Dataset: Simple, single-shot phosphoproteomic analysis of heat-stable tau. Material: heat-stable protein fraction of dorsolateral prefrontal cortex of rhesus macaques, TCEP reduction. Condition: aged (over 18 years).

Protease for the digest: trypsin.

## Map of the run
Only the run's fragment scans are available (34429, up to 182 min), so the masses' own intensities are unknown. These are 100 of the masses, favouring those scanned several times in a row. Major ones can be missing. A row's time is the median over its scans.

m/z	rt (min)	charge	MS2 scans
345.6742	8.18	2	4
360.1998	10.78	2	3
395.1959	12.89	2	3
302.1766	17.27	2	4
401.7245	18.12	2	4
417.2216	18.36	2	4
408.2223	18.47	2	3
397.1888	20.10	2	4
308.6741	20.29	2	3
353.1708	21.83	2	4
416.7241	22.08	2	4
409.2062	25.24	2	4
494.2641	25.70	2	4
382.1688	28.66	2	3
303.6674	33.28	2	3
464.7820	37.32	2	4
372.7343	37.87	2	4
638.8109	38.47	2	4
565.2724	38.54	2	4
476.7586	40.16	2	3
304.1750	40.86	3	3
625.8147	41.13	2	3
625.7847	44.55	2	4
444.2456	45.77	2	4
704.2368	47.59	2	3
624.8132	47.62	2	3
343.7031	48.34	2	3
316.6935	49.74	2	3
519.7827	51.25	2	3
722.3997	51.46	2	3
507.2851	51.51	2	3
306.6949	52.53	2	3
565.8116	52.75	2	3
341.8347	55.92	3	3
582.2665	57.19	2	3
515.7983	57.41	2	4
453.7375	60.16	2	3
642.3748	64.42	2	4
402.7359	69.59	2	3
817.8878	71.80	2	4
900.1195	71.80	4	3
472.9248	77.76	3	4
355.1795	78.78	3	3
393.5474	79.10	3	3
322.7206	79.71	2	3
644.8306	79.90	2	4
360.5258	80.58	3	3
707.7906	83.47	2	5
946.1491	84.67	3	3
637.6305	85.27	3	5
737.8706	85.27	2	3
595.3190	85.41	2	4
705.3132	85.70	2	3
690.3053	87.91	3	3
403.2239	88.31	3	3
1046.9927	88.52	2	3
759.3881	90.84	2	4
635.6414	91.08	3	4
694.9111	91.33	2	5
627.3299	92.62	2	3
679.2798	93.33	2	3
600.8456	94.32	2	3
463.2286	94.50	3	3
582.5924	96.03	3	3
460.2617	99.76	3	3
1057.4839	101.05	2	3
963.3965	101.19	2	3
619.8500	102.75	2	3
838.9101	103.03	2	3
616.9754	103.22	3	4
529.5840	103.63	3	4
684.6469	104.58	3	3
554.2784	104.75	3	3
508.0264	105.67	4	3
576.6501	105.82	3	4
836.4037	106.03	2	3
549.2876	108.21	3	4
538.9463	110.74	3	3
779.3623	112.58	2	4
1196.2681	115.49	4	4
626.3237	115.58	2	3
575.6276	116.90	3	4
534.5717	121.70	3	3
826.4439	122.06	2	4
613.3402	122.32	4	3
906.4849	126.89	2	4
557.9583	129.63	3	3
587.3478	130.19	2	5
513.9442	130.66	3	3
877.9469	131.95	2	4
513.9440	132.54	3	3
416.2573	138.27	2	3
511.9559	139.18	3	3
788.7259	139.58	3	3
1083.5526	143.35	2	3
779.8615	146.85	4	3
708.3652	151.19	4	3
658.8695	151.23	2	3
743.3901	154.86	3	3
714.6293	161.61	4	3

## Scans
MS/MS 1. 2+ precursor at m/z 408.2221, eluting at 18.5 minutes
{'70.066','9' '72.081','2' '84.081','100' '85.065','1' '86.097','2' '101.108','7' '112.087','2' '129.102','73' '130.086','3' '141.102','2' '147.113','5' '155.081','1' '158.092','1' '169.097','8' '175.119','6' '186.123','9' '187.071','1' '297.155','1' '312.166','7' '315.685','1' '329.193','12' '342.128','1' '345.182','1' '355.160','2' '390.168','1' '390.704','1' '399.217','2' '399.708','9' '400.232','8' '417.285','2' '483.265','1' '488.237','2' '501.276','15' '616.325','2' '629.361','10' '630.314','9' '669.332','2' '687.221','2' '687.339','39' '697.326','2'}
Candidates, best first:
1) KGETAPGR 0.99
Matched peaks:
- P immonium, 70.066
- K-NH3 immonium, 84.081
- a1, 101.108
- R-NH3 immonium, 112.087
- int. PG, 155.081
- y1-NH3, 158.092
- b2-NH3, 169.097
- y1, 175.119
- b2, 186.123
- int. GE, 187.071
- b3-H2O, 297.155
- y3-NH3, 312.166
- y3, 329.193
- parent-H2O(2+), 399.217
- parent-NH3(2+), 399.708
- y4, 400.232
- y5-H2O, 483.265
- y5, 501.276
- y6, 630.314
- y7-H2O, 669.332
- y7, 687.339

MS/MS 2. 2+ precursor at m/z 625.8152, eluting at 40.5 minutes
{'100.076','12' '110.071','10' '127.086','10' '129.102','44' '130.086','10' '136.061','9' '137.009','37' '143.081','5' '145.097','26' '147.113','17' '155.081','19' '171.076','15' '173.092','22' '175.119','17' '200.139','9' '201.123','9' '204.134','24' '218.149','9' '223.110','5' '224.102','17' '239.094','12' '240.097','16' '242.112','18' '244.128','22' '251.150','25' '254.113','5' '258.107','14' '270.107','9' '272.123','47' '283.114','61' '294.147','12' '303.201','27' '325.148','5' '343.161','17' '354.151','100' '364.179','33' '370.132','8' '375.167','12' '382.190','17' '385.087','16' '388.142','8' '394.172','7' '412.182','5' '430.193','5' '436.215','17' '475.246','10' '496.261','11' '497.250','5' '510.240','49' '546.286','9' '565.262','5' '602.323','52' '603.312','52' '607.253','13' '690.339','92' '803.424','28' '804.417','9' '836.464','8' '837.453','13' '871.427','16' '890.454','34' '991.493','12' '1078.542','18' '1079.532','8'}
Candidates, best first:
1) ATSTSISGAGDVGK 0.99
Matched peaks:
- y1-H2O, 129.102
- y1-NH3, 130.086
- a2, 145.097
- y1, 147.113
- b2-H2O, 155.081
- b2, 173.092
- y2, 204.134
- b3-H2O, 242.112
- int. GDV, 272.123
- y3, 303.201
- b4-H2O, 343.161
- b5-H2O, 430.193
- y5, 475.246
- y11(2+), 496.261
- y6, 546.286
- y7, 603.312
- y8, 690.339
- y9, 803.424
- y10, 890.454
- y11, 991.493
- y12, 1078.542

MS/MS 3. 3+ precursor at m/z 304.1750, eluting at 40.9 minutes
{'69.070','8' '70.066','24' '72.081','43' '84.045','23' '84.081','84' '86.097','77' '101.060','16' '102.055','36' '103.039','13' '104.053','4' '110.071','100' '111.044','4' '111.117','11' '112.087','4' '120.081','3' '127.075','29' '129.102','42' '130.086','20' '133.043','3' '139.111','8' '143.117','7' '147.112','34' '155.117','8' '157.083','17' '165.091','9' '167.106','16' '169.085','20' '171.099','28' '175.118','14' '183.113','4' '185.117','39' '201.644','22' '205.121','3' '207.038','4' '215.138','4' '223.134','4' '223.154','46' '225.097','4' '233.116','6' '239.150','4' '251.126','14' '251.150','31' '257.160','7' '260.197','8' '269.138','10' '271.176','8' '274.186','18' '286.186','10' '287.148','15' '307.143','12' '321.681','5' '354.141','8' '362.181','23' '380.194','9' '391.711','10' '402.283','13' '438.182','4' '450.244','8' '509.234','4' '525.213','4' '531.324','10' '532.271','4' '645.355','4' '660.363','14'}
Candidates, best first:
1) HIEEVRK 0.95
Matched peaks:
- V immonium, 72.081
- E-H2O immonium, 84.045
- K-NH3 immonium, 84.081
- L/I immonium, 86.097
- E immonium, 102.055
- H immonium, 110.071
- R-NH3 immonium, 112.087
- y1-H2O, 129.102
- y1-NH3, 130.086
- y1, 147.112
- y3(2+), 201.644
- a2, 223.154
- b2, 251.150
- y4-H2O(2+), 257.160
- y2-NH3, 286.186
- y5-H2O(2+), 321.681
- b3-H2O, 362.181
- b3, 380.194
- y3, 402.283
- b4, 509.234
- y4, 531.324
- y5, 660.363

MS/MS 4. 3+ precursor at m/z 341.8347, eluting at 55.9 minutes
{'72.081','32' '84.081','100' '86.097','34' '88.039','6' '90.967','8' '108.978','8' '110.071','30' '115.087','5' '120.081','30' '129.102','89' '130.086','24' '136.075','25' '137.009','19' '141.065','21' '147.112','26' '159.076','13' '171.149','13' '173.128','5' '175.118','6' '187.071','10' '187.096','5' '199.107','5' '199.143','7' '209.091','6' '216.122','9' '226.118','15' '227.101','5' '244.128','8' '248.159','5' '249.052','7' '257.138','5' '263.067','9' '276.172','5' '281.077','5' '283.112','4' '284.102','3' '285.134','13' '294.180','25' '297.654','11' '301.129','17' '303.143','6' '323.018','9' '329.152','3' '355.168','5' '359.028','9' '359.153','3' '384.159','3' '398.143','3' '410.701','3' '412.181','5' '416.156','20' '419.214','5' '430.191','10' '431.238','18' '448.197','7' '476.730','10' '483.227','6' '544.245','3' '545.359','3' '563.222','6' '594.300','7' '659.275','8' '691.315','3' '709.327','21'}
Candidates, best first:
1) ADKDYHFK 0.99
Matched peaks:
- K-NH3 immonium, 84.081
- D immonium, 88.039
- H immonium, 110.071
- F immonium, 120.081
- y1-H2O, 129.102
- y1-NH3, 130.086
- Y immonium, 136.075
- y1, 147.112
- a2, 159.076
- b2, 187.071
- y3(2+), 216.122
- y2-H2O, 276.172
- y2, 294.180
- y4(2+), 297.654
- y5(2+), 355.168
- int. DKD, 359.153
- y6-NH3(2+), 410.701
- b4-H2O, 412.181
- int. DYH, 416.156
- y6(2+), 419.214
- b4, 430.191
- y3, 431.238
- int. YHF, 448.197
- y7(2+), 476.730
- int. KDYH, 544.245
- int. DYHF, 563.222
- y4, 594.300
- y5-H2O, 691.315
- y5, 709.327

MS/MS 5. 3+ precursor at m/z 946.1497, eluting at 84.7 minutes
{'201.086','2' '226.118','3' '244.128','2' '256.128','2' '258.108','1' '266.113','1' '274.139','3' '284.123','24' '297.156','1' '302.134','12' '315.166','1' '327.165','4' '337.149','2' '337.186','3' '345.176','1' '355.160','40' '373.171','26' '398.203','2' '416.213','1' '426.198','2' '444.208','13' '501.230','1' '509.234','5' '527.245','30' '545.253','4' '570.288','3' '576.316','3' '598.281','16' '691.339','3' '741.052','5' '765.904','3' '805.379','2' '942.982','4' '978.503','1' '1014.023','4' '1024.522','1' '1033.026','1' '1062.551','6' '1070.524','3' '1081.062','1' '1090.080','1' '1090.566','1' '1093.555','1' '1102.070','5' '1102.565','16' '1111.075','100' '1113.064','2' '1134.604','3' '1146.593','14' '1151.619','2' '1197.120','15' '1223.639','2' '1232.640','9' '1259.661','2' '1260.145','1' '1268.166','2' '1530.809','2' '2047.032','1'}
Candidates, best first:
1) [Acetyl]-SATAATAPPAAPAGEGGPPAPPPNLTSNRR 0.90
Matched peaks:
- b2, 201.086
- int. PAG, 226.118
- int. ATA, 244.128
- int. AGE, 258.108
- a3, 274.139
- b3-H2O, 284.123
- int. APAG, 297.156
- b3, 302.134
- int. ATAA, 315.166
- int. APPA, 337.186
- a4, 345.176
- b4-H2O, 355.160
- b4, 373.171
- a5, 416.213
- b5-H2O, 426.198
- b5, 444.208
- b6-H2O, 527.245
- b6, 545.253
- y10(2+), 576.316
- b7-H2O, 598.281
- y15(2+), 765.904
- y19(2+), 942.982
- y20(2+), 978.503
- y21(2+), 1014.023
- y22(2+), 1062.551
- y23-H2O(2+), 1102.070
- y23(2+), 1111.075
- y10-NH3, 1134.604
- y24(2+), 1146.593
- y10, 1151.619
- y25(2+), 1197.120
- y26-H2O(2+), 1223.639
- y26(2+), 1232.640
- y15, 1530.809

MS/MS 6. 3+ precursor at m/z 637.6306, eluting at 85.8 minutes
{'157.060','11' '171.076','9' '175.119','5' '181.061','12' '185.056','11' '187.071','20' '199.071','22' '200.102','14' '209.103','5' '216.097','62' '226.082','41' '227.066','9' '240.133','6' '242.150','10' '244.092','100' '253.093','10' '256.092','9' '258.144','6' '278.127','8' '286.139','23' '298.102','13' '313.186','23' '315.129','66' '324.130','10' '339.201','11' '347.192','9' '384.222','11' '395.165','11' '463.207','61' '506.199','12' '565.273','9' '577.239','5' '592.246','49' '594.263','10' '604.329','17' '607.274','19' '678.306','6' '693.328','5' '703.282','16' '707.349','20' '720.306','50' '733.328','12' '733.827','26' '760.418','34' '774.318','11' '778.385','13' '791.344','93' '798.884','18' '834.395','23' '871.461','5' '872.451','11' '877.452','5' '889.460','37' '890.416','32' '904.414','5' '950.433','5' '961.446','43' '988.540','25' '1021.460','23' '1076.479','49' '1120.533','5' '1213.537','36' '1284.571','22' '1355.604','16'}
Candidates, best first:
1) NEAIQAAHDAVAQEGQCR 0.99
Matched peaks:
- y1, 175.119
- int. DA, 187.071
- int. QA, 200.102
- int. AH, 209.103
- a2, 216.097
- b2-H2O, 226.082
- b2-NH3, 227.066
- int. IQ, 242.150
- b2, 244.092
- int. HD, 253.093
- y2, 278.127
- int. DAV, 286.139
- b3-NH3, 298.102
- int. AIQ, 313.186
- b3, 315.129
- int. AHD, 324.130
- int. AIQA, 384.222
- int. AAHD, 395.165
- y4, 463.207
- y5, 592.246
- y11(2+), 607.274
- y13(2+), 678.306
- y6-NH3, 703.282
- y6, 720.306
- y14-H2O(2+), 733.328
- y14-NH3(2+), 733.827
- y7-NH3, 774.318
- y7, 791.344
- y15(2+), 798.884
- y16(2+), 834.395
- y8, 890.416
- b9, 950.433
- y9, 961.446
- b10, 1021.460
- y10, 1076.479
- b11, 1120.533
- y11, 1213.537
- y12, 1284.571
- y13, 1355.604

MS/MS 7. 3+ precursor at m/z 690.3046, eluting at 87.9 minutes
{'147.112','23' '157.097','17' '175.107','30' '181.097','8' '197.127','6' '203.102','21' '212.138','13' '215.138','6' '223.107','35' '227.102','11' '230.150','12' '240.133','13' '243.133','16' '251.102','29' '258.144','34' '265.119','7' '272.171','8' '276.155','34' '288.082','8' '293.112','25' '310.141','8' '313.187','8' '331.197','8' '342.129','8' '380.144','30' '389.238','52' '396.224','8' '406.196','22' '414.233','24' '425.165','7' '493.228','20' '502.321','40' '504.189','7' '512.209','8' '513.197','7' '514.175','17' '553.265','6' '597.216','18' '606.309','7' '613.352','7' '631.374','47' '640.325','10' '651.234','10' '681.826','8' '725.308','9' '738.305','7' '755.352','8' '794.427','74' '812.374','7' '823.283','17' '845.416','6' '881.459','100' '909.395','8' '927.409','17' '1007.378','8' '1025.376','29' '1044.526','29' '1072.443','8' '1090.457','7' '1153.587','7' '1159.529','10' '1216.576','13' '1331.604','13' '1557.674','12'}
Candidates, best first:
1) TTKT[Phospho]PEDGDYSYEIIEK 0.95
Matched peaks:
- y1, 147.112
- b3-H2O(2+), 157.097
- a2, 175.107
- b2, 203.102
- int. TK-H2O, 212.138
- int. EI-CO, 215.138
- int. YS-CO, 223.107
- int. PE, 227.102
- int. TK, 230.150
- int. EI, 243.133
- int. YS, 251.102
- y2-H2O, 258.144
- int. YE-CO, 265.119
- y2, 276.155
- int. DGD, 288.082
- int. YE, 293.112
- b3-H2O, 313.187
- b3, 331.197
- int. PED, 342.129
- int. SYE, 380.144
- y3, 389.238
- int. YEI, 406.196
- b4-H3PO4, 414.233
- int. SYEI, 493.228
- y4, 502.321
- b9-H2O(2+), 504.189
- b4, 512.209
- b9(2+), 513.197
- int. PEDGD, 514.175
- y5-H2O, 613.352
- y5, 631.374
- b6-H3PO4, 640.325
- b6, 738.305
- b7-H3PO4, 755.352
- y6, 794.427
- b8-H3PO4, 812.374
- y7, 881.459
- b9-H3PO4, 927.409
- b9-H2O, 1007.378
- b9, 1025.376
- y8, 1044.526
- b10-H3PO4, 1090.457
- y9, 1159.529
- y10, 1216.576
- y11, 1331.604
- y13, 1557.674

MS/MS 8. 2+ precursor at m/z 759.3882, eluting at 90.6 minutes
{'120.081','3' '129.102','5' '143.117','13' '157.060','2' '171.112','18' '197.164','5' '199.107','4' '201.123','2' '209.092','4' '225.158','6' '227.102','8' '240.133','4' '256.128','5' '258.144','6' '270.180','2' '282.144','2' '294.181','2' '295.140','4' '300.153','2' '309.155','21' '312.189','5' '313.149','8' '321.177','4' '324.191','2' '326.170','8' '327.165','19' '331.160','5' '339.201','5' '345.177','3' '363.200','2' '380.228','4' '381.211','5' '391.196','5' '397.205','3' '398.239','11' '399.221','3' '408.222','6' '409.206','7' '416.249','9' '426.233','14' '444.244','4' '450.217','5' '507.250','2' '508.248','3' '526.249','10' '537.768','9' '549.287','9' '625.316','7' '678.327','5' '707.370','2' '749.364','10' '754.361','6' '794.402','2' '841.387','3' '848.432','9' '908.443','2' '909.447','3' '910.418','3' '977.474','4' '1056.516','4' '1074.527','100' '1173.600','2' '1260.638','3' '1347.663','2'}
Candidates, best first:
1) GLSSVPEVAEVESSK 0.99
Matched peaks:
- y1-H2O, 129.102
- a2, 143.117
- b2, 171.112
- int. PE-CO, 199.107
- int. LS, 201.123
- int. PE-H2O, 209.092
- int. PE, 227.102
- b3-H2O, 240.133
- b3, 258.144
- int. EVA-H2O, 282.144
- int. EVA, 300.153
- y3, 321.177
- int. VPE, 326.170
- b4-H2O, 327.165
- b4, 345.177
- int. PEVA, 397.205
- int. VAEV, 399.221
- a5, 416.249
- b5-H2O, 426.233
- b5, 444.244
- y4, 450.217
- int. PEVAE, 526.249
- y10(2+), 537.768
- y5, 549.287
- int. PEVAEV, 625.316
- y6, 678.327
- y7, 749.364
- y8, 848.432
- y9, 977.474
- y10-H2O, 1056.516
- y10, 1074.527
- y11, 1173.600
- y12, 1260.638
- y13, 1347.663
Another precursor seems to contribute: GVSGDRDENSFSLNSSLSSSAR, charge 3, m/z 758.02; its peaks: y5 507.250, y7 707.370, y8 794.402, y9 908.443

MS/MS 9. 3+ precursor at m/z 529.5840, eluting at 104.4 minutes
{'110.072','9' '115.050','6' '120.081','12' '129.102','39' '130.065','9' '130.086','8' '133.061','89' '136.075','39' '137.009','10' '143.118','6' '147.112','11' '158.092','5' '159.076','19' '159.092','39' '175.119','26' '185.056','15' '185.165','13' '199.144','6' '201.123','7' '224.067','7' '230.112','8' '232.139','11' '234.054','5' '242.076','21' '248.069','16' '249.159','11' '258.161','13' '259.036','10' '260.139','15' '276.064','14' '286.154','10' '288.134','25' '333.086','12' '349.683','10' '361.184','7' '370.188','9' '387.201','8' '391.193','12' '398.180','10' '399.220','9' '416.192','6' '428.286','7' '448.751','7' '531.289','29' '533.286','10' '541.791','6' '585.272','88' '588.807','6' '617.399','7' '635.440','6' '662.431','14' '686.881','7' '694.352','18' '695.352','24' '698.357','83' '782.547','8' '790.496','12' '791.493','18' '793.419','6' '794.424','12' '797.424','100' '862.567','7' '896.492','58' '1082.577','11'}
Candidates, best first:
1) DC[Carbamidomethyl]GATWVVLGHSER 0.99
Matched peaks:
- H immonium, 110.072
- y1-NH3, 158.092
- W immonium, 159.092
- y1, 175.119
- int. VV, 199.144
- int. GAT, 230.112
- a2, 248.069
- int. TW-CO, 260.139
- b2, 276.064
- y2-H2O, 286.154
- int. TW, 288.134
- b3, 333.086
- y6(2+), 349.683
- int. TWV, 387.201
- y3, 391.193
- y7(2+), 399.220
- int. GATW, 416.192
- y8(2+), 448.751
- y9(2+), 541.791
- y5, 585.272
- y6, 698.357
- y7, 797.424
- y8, 896.492
- y9, 1082.577

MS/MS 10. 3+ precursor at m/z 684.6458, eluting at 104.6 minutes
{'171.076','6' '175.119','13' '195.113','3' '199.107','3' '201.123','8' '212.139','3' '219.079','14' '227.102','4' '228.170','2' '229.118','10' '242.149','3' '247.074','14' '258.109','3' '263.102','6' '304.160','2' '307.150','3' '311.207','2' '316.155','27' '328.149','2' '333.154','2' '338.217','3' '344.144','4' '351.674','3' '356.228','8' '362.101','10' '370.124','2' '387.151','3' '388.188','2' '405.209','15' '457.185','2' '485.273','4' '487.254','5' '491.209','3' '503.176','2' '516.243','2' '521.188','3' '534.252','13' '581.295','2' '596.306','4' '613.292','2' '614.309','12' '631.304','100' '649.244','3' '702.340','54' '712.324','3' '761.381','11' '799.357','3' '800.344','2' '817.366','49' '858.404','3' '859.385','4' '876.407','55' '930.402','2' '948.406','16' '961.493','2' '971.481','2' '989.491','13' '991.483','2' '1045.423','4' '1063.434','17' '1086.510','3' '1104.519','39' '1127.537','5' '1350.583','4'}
Candidates, best first:
1) KVQEEFDIDMDAPETER 0.99
Matched peaks:
- y1, 175.119
- int. PE-CO, 199.107
- int. DI-CO, 201.123
- int. DM-CO, 219.079
- int. PE, 227.102
- b2, 228.170
- int. DI, 229.118
- int. DM, 247.074
- int. QE, 258.109
- int. FD, 263.102
- y2, 304.160
- y5-H2O(2+), 307.150
- y5(2+), 316.155
- int. PET, 328.149
- b3-H2O, 338.217
- int. DID, 344.144
- y6(2+), 351.674
- b3, 356.228
- int. DMD, 362.101
- int. QEE, 387.151
- y3, 405.209
- b4, 485.273
- int. FDID, 491.209
- y4-H2O, 516.243
- int. EEFD, 521.188
- y4, 534.252
- b5-H2O, 596.306
- y5-H2O, 613.292
- b5, 614.309
- y5, 631.304
- y6, 702.340
- b6, 761.381
- y7-H2O, 799.357
- y7-NH3, 800.344
- y7, 817.366
- b7-H2O, 858.404
- b7-NH3, 859.385
- b7, 876.407
- y8-H2O, 930.402
- y8, 948.406
- a8, 961.493
- b8-H2O, 971.481
- b8, 989.491
- y9-H2O, 1045.423
- y9, 1063.434
- b9-H2O, 1086.510
- b9, 1104.519
- b11, 1350.583

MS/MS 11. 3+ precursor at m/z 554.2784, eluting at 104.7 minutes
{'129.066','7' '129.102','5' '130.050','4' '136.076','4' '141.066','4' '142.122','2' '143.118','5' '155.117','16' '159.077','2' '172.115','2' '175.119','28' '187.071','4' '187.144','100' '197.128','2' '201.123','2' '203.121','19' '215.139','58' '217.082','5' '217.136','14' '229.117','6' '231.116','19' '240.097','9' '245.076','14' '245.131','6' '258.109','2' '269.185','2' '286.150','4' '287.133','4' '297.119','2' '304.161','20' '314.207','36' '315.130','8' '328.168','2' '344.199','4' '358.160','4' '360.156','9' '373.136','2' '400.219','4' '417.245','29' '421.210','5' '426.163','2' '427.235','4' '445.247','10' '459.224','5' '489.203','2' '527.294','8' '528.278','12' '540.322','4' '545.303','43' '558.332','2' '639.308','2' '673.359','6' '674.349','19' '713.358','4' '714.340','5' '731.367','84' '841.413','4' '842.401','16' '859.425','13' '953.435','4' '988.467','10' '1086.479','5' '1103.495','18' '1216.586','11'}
Candidates, best first:
1) TLVMLDEQGEQLER 0.99
Matched peaks:
- int. GE-CO, 159.077
- y1, 175.119
- int. GE, 187.071
- a2, 187.144
- b2-H2O, 197.128
- int. LD-CO, 201.123
- int. VM-CO, 203.121
- b2, 215.139
- int. DE-CO, 217.082
- int. ML-CO, 217.136
- int. LD, 229.117
- int. VM, 231.116
- int. EQ-H2O, 240.097
- int. DE, 245.076
- int. ML, 245.131
- int. EQ, 258.109
- y2-H2O, 286.150
- y2-NH3, 287.133
- int. EQG-H2O, 297.119
- y2, 304.161
- b3, 314.207
- int. EQG, 315.130
- int. LVM, 344.199
- int. LDE, 358.160
- int. MLD, 360.156
- int. DEQ, 373.136
- y3-NH3, 400.219
- y3, 417.245
- y7-H2O(2+), 421.210
- b4-H2O, 427.235
- b4, 445.247
- int. VMLD, 459.224
- int. MLDE, 489.203
- y4-H2O, 527.294
- y4-NH3, 528.278
- b5-H2O, 540.322
- y4, 545.303
- b5, 558.332
- b6, 673.359
- y5, 674.349
- y6-H2O, 713.358
- y6-NH3, 714.340
- y6, 731.367
- y7-H2O, 841.413
- y7-NH3, 842.401
- y7, 859.425
- y8, 988.467
- y9, 1103.495
- y10, 1216.586

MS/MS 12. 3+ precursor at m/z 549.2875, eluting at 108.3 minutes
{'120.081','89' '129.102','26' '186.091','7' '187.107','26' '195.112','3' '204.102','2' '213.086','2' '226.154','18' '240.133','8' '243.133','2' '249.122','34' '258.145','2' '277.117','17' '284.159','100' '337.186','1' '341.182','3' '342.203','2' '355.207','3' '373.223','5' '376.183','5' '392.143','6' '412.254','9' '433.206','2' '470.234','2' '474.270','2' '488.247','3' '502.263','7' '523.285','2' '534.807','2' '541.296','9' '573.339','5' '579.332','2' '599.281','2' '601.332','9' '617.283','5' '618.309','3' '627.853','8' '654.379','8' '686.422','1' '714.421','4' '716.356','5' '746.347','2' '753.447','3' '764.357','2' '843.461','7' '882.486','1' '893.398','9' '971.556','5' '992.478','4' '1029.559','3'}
Candidates, best first:
1) FEDPKFEVIEKPPA 0.99
Matched peaks:
- F immonium, 120.081
- y2, 187.107
- int. PP, 195.112
- int. DP, 213.086
- int. PK, 226.154
- int. EK-H2O, 240.133
- int. IE, 243.133
- a2, 249.122
- int. EK, 258.145
- b2, 277.117
- y3, 284.159
- int. DPK, 341.182
- int. EVI, 342.203
- int. PKF, 373.223
- int. FEV, 376.183
- b3, 392.143
- y4, 412.254
- int. DPKF, 488.247
- int. PKFE, 502.263
- y5-H2O, 523.285
- y5, 541.296
- y10(2+), 579.332
- b5-H2O, 599.281
- int. PKFEV, 601.332
- y11(2+), 627.853
- y6, 654.379
- b6-H2O, 746.347
- y7, 753.447
- b6, 764.357
- y8, 882.486
- b7, 893.398
- b8, 992.478
- y9, 1029.559

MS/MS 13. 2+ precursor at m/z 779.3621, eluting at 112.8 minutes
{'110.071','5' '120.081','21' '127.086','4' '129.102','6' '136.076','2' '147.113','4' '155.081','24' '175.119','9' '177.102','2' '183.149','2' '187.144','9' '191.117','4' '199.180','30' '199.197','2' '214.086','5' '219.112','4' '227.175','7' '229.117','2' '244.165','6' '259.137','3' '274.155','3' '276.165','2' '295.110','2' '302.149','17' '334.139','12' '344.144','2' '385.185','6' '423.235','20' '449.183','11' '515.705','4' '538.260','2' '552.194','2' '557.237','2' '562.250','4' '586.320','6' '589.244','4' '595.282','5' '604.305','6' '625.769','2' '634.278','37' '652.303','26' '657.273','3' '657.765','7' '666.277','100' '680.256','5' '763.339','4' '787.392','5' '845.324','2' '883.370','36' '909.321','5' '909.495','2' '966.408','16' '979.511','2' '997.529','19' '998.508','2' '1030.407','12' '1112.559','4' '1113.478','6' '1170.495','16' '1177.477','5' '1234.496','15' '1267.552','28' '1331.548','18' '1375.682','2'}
Candidates, best first:
1) IIPGFM[Oxidation]CQGGDFTR 0.99
Matched peaks:
- F immonium, 120.081
- int. PG-CO, 127.086
- int. PG, 155.081
- y1, 175.119
- a2, 199.180
- b2, 227.175
- y2-NH3, 259.137
- y2, 276.165
- int. FM[Oxidation], 295.110
- int. PGF, 302.149
- y3, 423.235
- int. PGFM[Oxidation], 449.183
- y9(2+), 515.705
- y4, 538.260
- int. PGFM[Oxidation]C, 552.194
- y10(2+), 589.244
- y5, 595.282
- y12-CH4SO(2+), 634.278
- y6, 652.303
- y12-H2O(2+), 657.273
- y12-NH3(2+), 657.765
- y12(2+), 666.277
- int. PGFM[Oxidation]CQ, 680.256
- y7-NH3, 763.339
- y8, 883.370
- y9-CH4SO, 966.408
- y9, 1030.407
- y10-CH4SO, 1113.478
- y11-CH4SO, 1170.495
- y10, 1177.477
- y11, 1234.496
- y12-CH4SO, 1267.552
- y12, 1331.548

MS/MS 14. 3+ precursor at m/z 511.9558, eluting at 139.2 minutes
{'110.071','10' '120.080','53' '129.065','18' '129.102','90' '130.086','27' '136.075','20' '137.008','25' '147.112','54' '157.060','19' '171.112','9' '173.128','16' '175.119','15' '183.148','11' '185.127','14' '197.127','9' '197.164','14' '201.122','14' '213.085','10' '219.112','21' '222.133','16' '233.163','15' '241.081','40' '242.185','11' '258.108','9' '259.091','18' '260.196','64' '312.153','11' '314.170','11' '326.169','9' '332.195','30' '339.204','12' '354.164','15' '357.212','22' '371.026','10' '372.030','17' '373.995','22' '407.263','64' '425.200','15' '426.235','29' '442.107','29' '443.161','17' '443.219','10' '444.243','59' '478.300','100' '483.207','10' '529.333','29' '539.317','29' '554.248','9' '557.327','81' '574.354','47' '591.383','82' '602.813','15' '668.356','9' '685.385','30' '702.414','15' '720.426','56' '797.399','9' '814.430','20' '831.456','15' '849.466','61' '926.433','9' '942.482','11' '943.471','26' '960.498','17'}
Candidates, best first:
1) KVESLQEEIAFLK 0.99
Matched peaks:
- F immonium, 120.080
- y1-H2O, 129.102
- y1-NH3, 130.086
- y1, 147.112
- int. SL-CO, 173.128
- int. IA, 185.127
- int. SL, 201.122
- int. AF, 219.112
- int. EE-H2O, 241.081
- y2-H2O, 242.185
- int. QE, 258.108
- int. EE, 259.091
- y2, 260.196
- int. EIA, 314.170
- int. IAF, 332.195
- b3-H2O, 339.204
- b3, 357.212
- y3, 407.263
- b4-H2O, 426.235
- b4, 444.243
- y4, 478.300
- a5, 529.333
- b5-H2O, 539.317
- b5, 557.327
- y5-NH3, 574.354
- y5, 591.383
- b6-NH3, 668.356
- b6, 685.385
- y6-H2O, 702.414
- y6, 720.426
- b7-NH3, 797.399
- b7, 814.430
- y7-H2O, 831.456
- y7, 849.466
- b8, 943.471
- y8-NH3, 960.498

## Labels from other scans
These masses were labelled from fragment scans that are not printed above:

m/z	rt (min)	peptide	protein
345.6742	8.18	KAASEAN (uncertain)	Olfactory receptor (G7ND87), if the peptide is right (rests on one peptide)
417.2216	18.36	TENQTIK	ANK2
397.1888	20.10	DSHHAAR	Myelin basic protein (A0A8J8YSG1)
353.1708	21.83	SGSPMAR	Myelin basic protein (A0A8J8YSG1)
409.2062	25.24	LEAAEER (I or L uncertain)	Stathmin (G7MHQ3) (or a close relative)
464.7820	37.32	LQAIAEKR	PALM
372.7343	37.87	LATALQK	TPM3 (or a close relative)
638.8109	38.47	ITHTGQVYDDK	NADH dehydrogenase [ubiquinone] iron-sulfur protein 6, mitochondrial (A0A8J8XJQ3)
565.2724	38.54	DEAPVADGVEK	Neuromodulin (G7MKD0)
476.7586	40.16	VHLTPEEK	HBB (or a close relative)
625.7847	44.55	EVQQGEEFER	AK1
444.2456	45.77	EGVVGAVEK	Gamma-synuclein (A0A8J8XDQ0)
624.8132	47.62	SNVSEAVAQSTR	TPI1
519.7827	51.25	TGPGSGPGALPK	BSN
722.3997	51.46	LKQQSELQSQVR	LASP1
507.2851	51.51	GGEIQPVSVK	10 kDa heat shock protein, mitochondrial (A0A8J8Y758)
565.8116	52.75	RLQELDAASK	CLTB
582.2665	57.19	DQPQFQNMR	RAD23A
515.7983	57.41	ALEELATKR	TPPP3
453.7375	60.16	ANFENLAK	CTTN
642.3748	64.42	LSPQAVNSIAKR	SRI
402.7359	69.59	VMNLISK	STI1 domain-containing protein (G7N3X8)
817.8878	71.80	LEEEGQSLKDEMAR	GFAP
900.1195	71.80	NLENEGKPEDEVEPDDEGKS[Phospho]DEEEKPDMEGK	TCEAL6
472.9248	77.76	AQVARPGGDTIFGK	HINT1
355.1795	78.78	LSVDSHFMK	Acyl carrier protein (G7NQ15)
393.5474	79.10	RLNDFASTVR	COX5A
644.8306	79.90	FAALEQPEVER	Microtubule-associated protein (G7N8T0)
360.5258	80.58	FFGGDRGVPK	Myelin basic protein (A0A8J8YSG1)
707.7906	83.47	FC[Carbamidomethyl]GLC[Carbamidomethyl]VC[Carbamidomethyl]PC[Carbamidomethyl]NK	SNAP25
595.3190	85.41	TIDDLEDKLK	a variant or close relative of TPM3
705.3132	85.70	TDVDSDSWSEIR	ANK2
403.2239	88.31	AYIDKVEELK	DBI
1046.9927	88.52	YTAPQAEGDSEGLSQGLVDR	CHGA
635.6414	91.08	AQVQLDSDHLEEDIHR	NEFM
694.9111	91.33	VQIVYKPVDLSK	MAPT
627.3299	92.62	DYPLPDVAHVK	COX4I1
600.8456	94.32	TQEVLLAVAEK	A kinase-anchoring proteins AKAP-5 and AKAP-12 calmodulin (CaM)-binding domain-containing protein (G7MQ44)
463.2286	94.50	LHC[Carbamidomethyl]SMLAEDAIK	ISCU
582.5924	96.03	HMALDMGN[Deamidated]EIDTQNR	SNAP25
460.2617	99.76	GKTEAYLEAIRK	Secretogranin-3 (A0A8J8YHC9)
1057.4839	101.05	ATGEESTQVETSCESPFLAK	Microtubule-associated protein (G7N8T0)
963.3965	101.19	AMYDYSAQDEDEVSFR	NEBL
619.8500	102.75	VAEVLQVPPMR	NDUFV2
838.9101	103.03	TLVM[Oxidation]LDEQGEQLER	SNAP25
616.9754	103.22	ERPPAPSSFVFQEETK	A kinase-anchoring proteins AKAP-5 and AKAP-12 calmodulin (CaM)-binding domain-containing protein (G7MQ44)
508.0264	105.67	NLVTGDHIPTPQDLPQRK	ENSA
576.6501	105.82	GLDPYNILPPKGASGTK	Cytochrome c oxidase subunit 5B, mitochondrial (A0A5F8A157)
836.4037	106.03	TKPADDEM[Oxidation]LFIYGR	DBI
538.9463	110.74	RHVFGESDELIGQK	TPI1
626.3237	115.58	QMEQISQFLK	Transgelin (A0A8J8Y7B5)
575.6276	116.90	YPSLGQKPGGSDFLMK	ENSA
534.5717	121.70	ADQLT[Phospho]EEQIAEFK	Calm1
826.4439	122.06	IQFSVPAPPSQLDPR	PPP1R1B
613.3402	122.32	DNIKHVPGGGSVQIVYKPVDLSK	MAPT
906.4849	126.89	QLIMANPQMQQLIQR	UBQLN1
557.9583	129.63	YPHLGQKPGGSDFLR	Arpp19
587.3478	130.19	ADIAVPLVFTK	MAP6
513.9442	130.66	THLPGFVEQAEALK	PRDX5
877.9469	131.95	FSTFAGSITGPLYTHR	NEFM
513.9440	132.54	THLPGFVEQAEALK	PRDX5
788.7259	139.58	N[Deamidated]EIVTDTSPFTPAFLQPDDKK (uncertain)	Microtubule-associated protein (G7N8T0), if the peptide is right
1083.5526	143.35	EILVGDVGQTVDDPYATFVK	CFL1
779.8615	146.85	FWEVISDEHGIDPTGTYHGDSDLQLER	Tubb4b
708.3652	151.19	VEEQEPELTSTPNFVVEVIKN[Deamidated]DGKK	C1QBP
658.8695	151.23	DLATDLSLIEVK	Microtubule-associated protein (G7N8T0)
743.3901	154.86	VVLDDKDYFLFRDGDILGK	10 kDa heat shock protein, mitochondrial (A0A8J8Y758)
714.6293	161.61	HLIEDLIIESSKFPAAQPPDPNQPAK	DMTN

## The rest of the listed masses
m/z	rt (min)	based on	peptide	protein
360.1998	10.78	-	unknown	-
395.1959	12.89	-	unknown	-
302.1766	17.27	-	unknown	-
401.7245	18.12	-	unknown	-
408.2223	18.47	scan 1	KGETAPGR	CHGA
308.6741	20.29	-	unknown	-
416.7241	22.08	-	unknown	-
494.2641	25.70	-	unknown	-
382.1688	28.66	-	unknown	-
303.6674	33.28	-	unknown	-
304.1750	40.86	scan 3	HIEEVRK	Stathmin (G7MHQ3)
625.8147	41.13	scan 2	ATSTSISGAGDVGK	MAP7D2
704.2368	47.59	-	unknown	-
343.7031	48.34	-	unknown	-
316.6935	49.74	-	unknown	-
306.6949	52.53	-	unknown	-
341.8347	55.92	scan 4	ADKDYHFK	NPM1
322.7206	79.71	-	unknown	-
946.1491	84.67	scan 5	[Acetyl]-SATAATAPPAAPAGEGGPPAPPPNLTSNRR	VAMP2
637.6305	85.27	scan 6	NEAIQAAHDAVAQEGQCR	UCHL1
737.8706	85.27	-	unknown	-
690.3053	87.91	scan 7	TTKT[Phospho]PEDGDYSYEIIEK	Microtubule-associated protein 1B (G7MU92)
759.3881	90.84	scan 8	GLSSVPEVAEVESSK	Microtubule-associated protein (G7N8T0)
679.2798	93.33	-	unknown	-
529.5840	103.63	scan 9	DC[Carbamidomethyl]GATWVVLGHSER	TPI1
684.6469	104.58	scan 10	KVQEEFDIDMDAPETER	PCP4
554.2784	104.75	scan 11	TLVMLDEQGEQLER	SNAP25
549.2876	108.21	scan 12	FEDPKFEVIEKPPA	ATP5PF
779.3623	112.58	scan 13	IIPGFM[Oxidation]CQGGDFTR	PPIA
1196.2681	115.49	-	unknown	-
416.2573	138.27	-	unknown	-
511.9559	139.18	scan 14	KVESLQEEIAFLK	VIM

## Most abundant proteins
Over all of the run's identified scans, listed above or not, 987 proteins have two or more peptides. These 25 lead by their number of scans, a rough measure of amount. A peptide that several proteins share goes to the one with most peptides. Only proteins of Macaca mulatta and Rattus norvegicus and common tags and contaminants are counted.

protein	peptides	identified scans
Microtubule-associated protein (EGK_04746, G7N8T0)	181	1219
Microtubule-associated protein tau (MAPT, P57786)	48	471
Microtubule associated protein 1A (EGK_17426, G7MX09)	126	464
Bassoon presynaptic cytomatrix protein (BSN, F7G7A7)	156	454
Microtubule-associated protein 1B (EGK_16567, G7MU92)	115	421
Synaptosomal-associated protein 25 (SNAP25, P60877)	38	342
AHNAK nucleoprotein (AHNAK, F6S2X3)	180	334
Calmodulin-1 (Calm1, P0DP29, Rattus norvegicus)	24	310
Neuromodulin (EGK_11312, G7MKD0)	31	258
Ankyrin 2 (ANK2, F7H4E8)	107	244
Stathmin (EGK_00403, G7MHQ3)	23	222
Neurofilament medium polypeptide (NEFM, F6XT64)	65	208
Synaptopodin (EGK_17028, G7MVM7)	39	192
Protein kinase C and casein kinase substrate in neurons protein 1 (PACSIN1, G7MRS0)	44	191
Microtubule associated protein 6 (MAP6, A0A5F8AFI8)	64	178
Stress-induced-phosphoprotein 1 (STIP1, H9FP55)	52	176
Superoxide dismutase [Cu-Zn] (SOD1, Q8HXQ0)	15	176
Glial fibrillary acidic protein (GFAP, I2CYJ9)	44	163
Alpha-synuclein (SNCA, P61143)	16	162
A kinase-anchoring proteins AKAP-5 and AKAP-12 calmodulin (CaM)-binding domain-containing protein (EGK_15252, G7MQ44)	71	161
Beta-synuclein (EGK_17180, A0A8J8Y699)	16	153
Ubiquitin carboxyl-terminal hydrolase (UCHL1, A0A1D5RBB0)	17	144
Peptidyl-prolyl cis-trans isomerase A (PPIA, P62940)	15	143
Tropomyosin 3 (TPM3, A0A5K1VBZ1)	40	141
Triosephosphate isomerase (TPI1, P15426)	23	135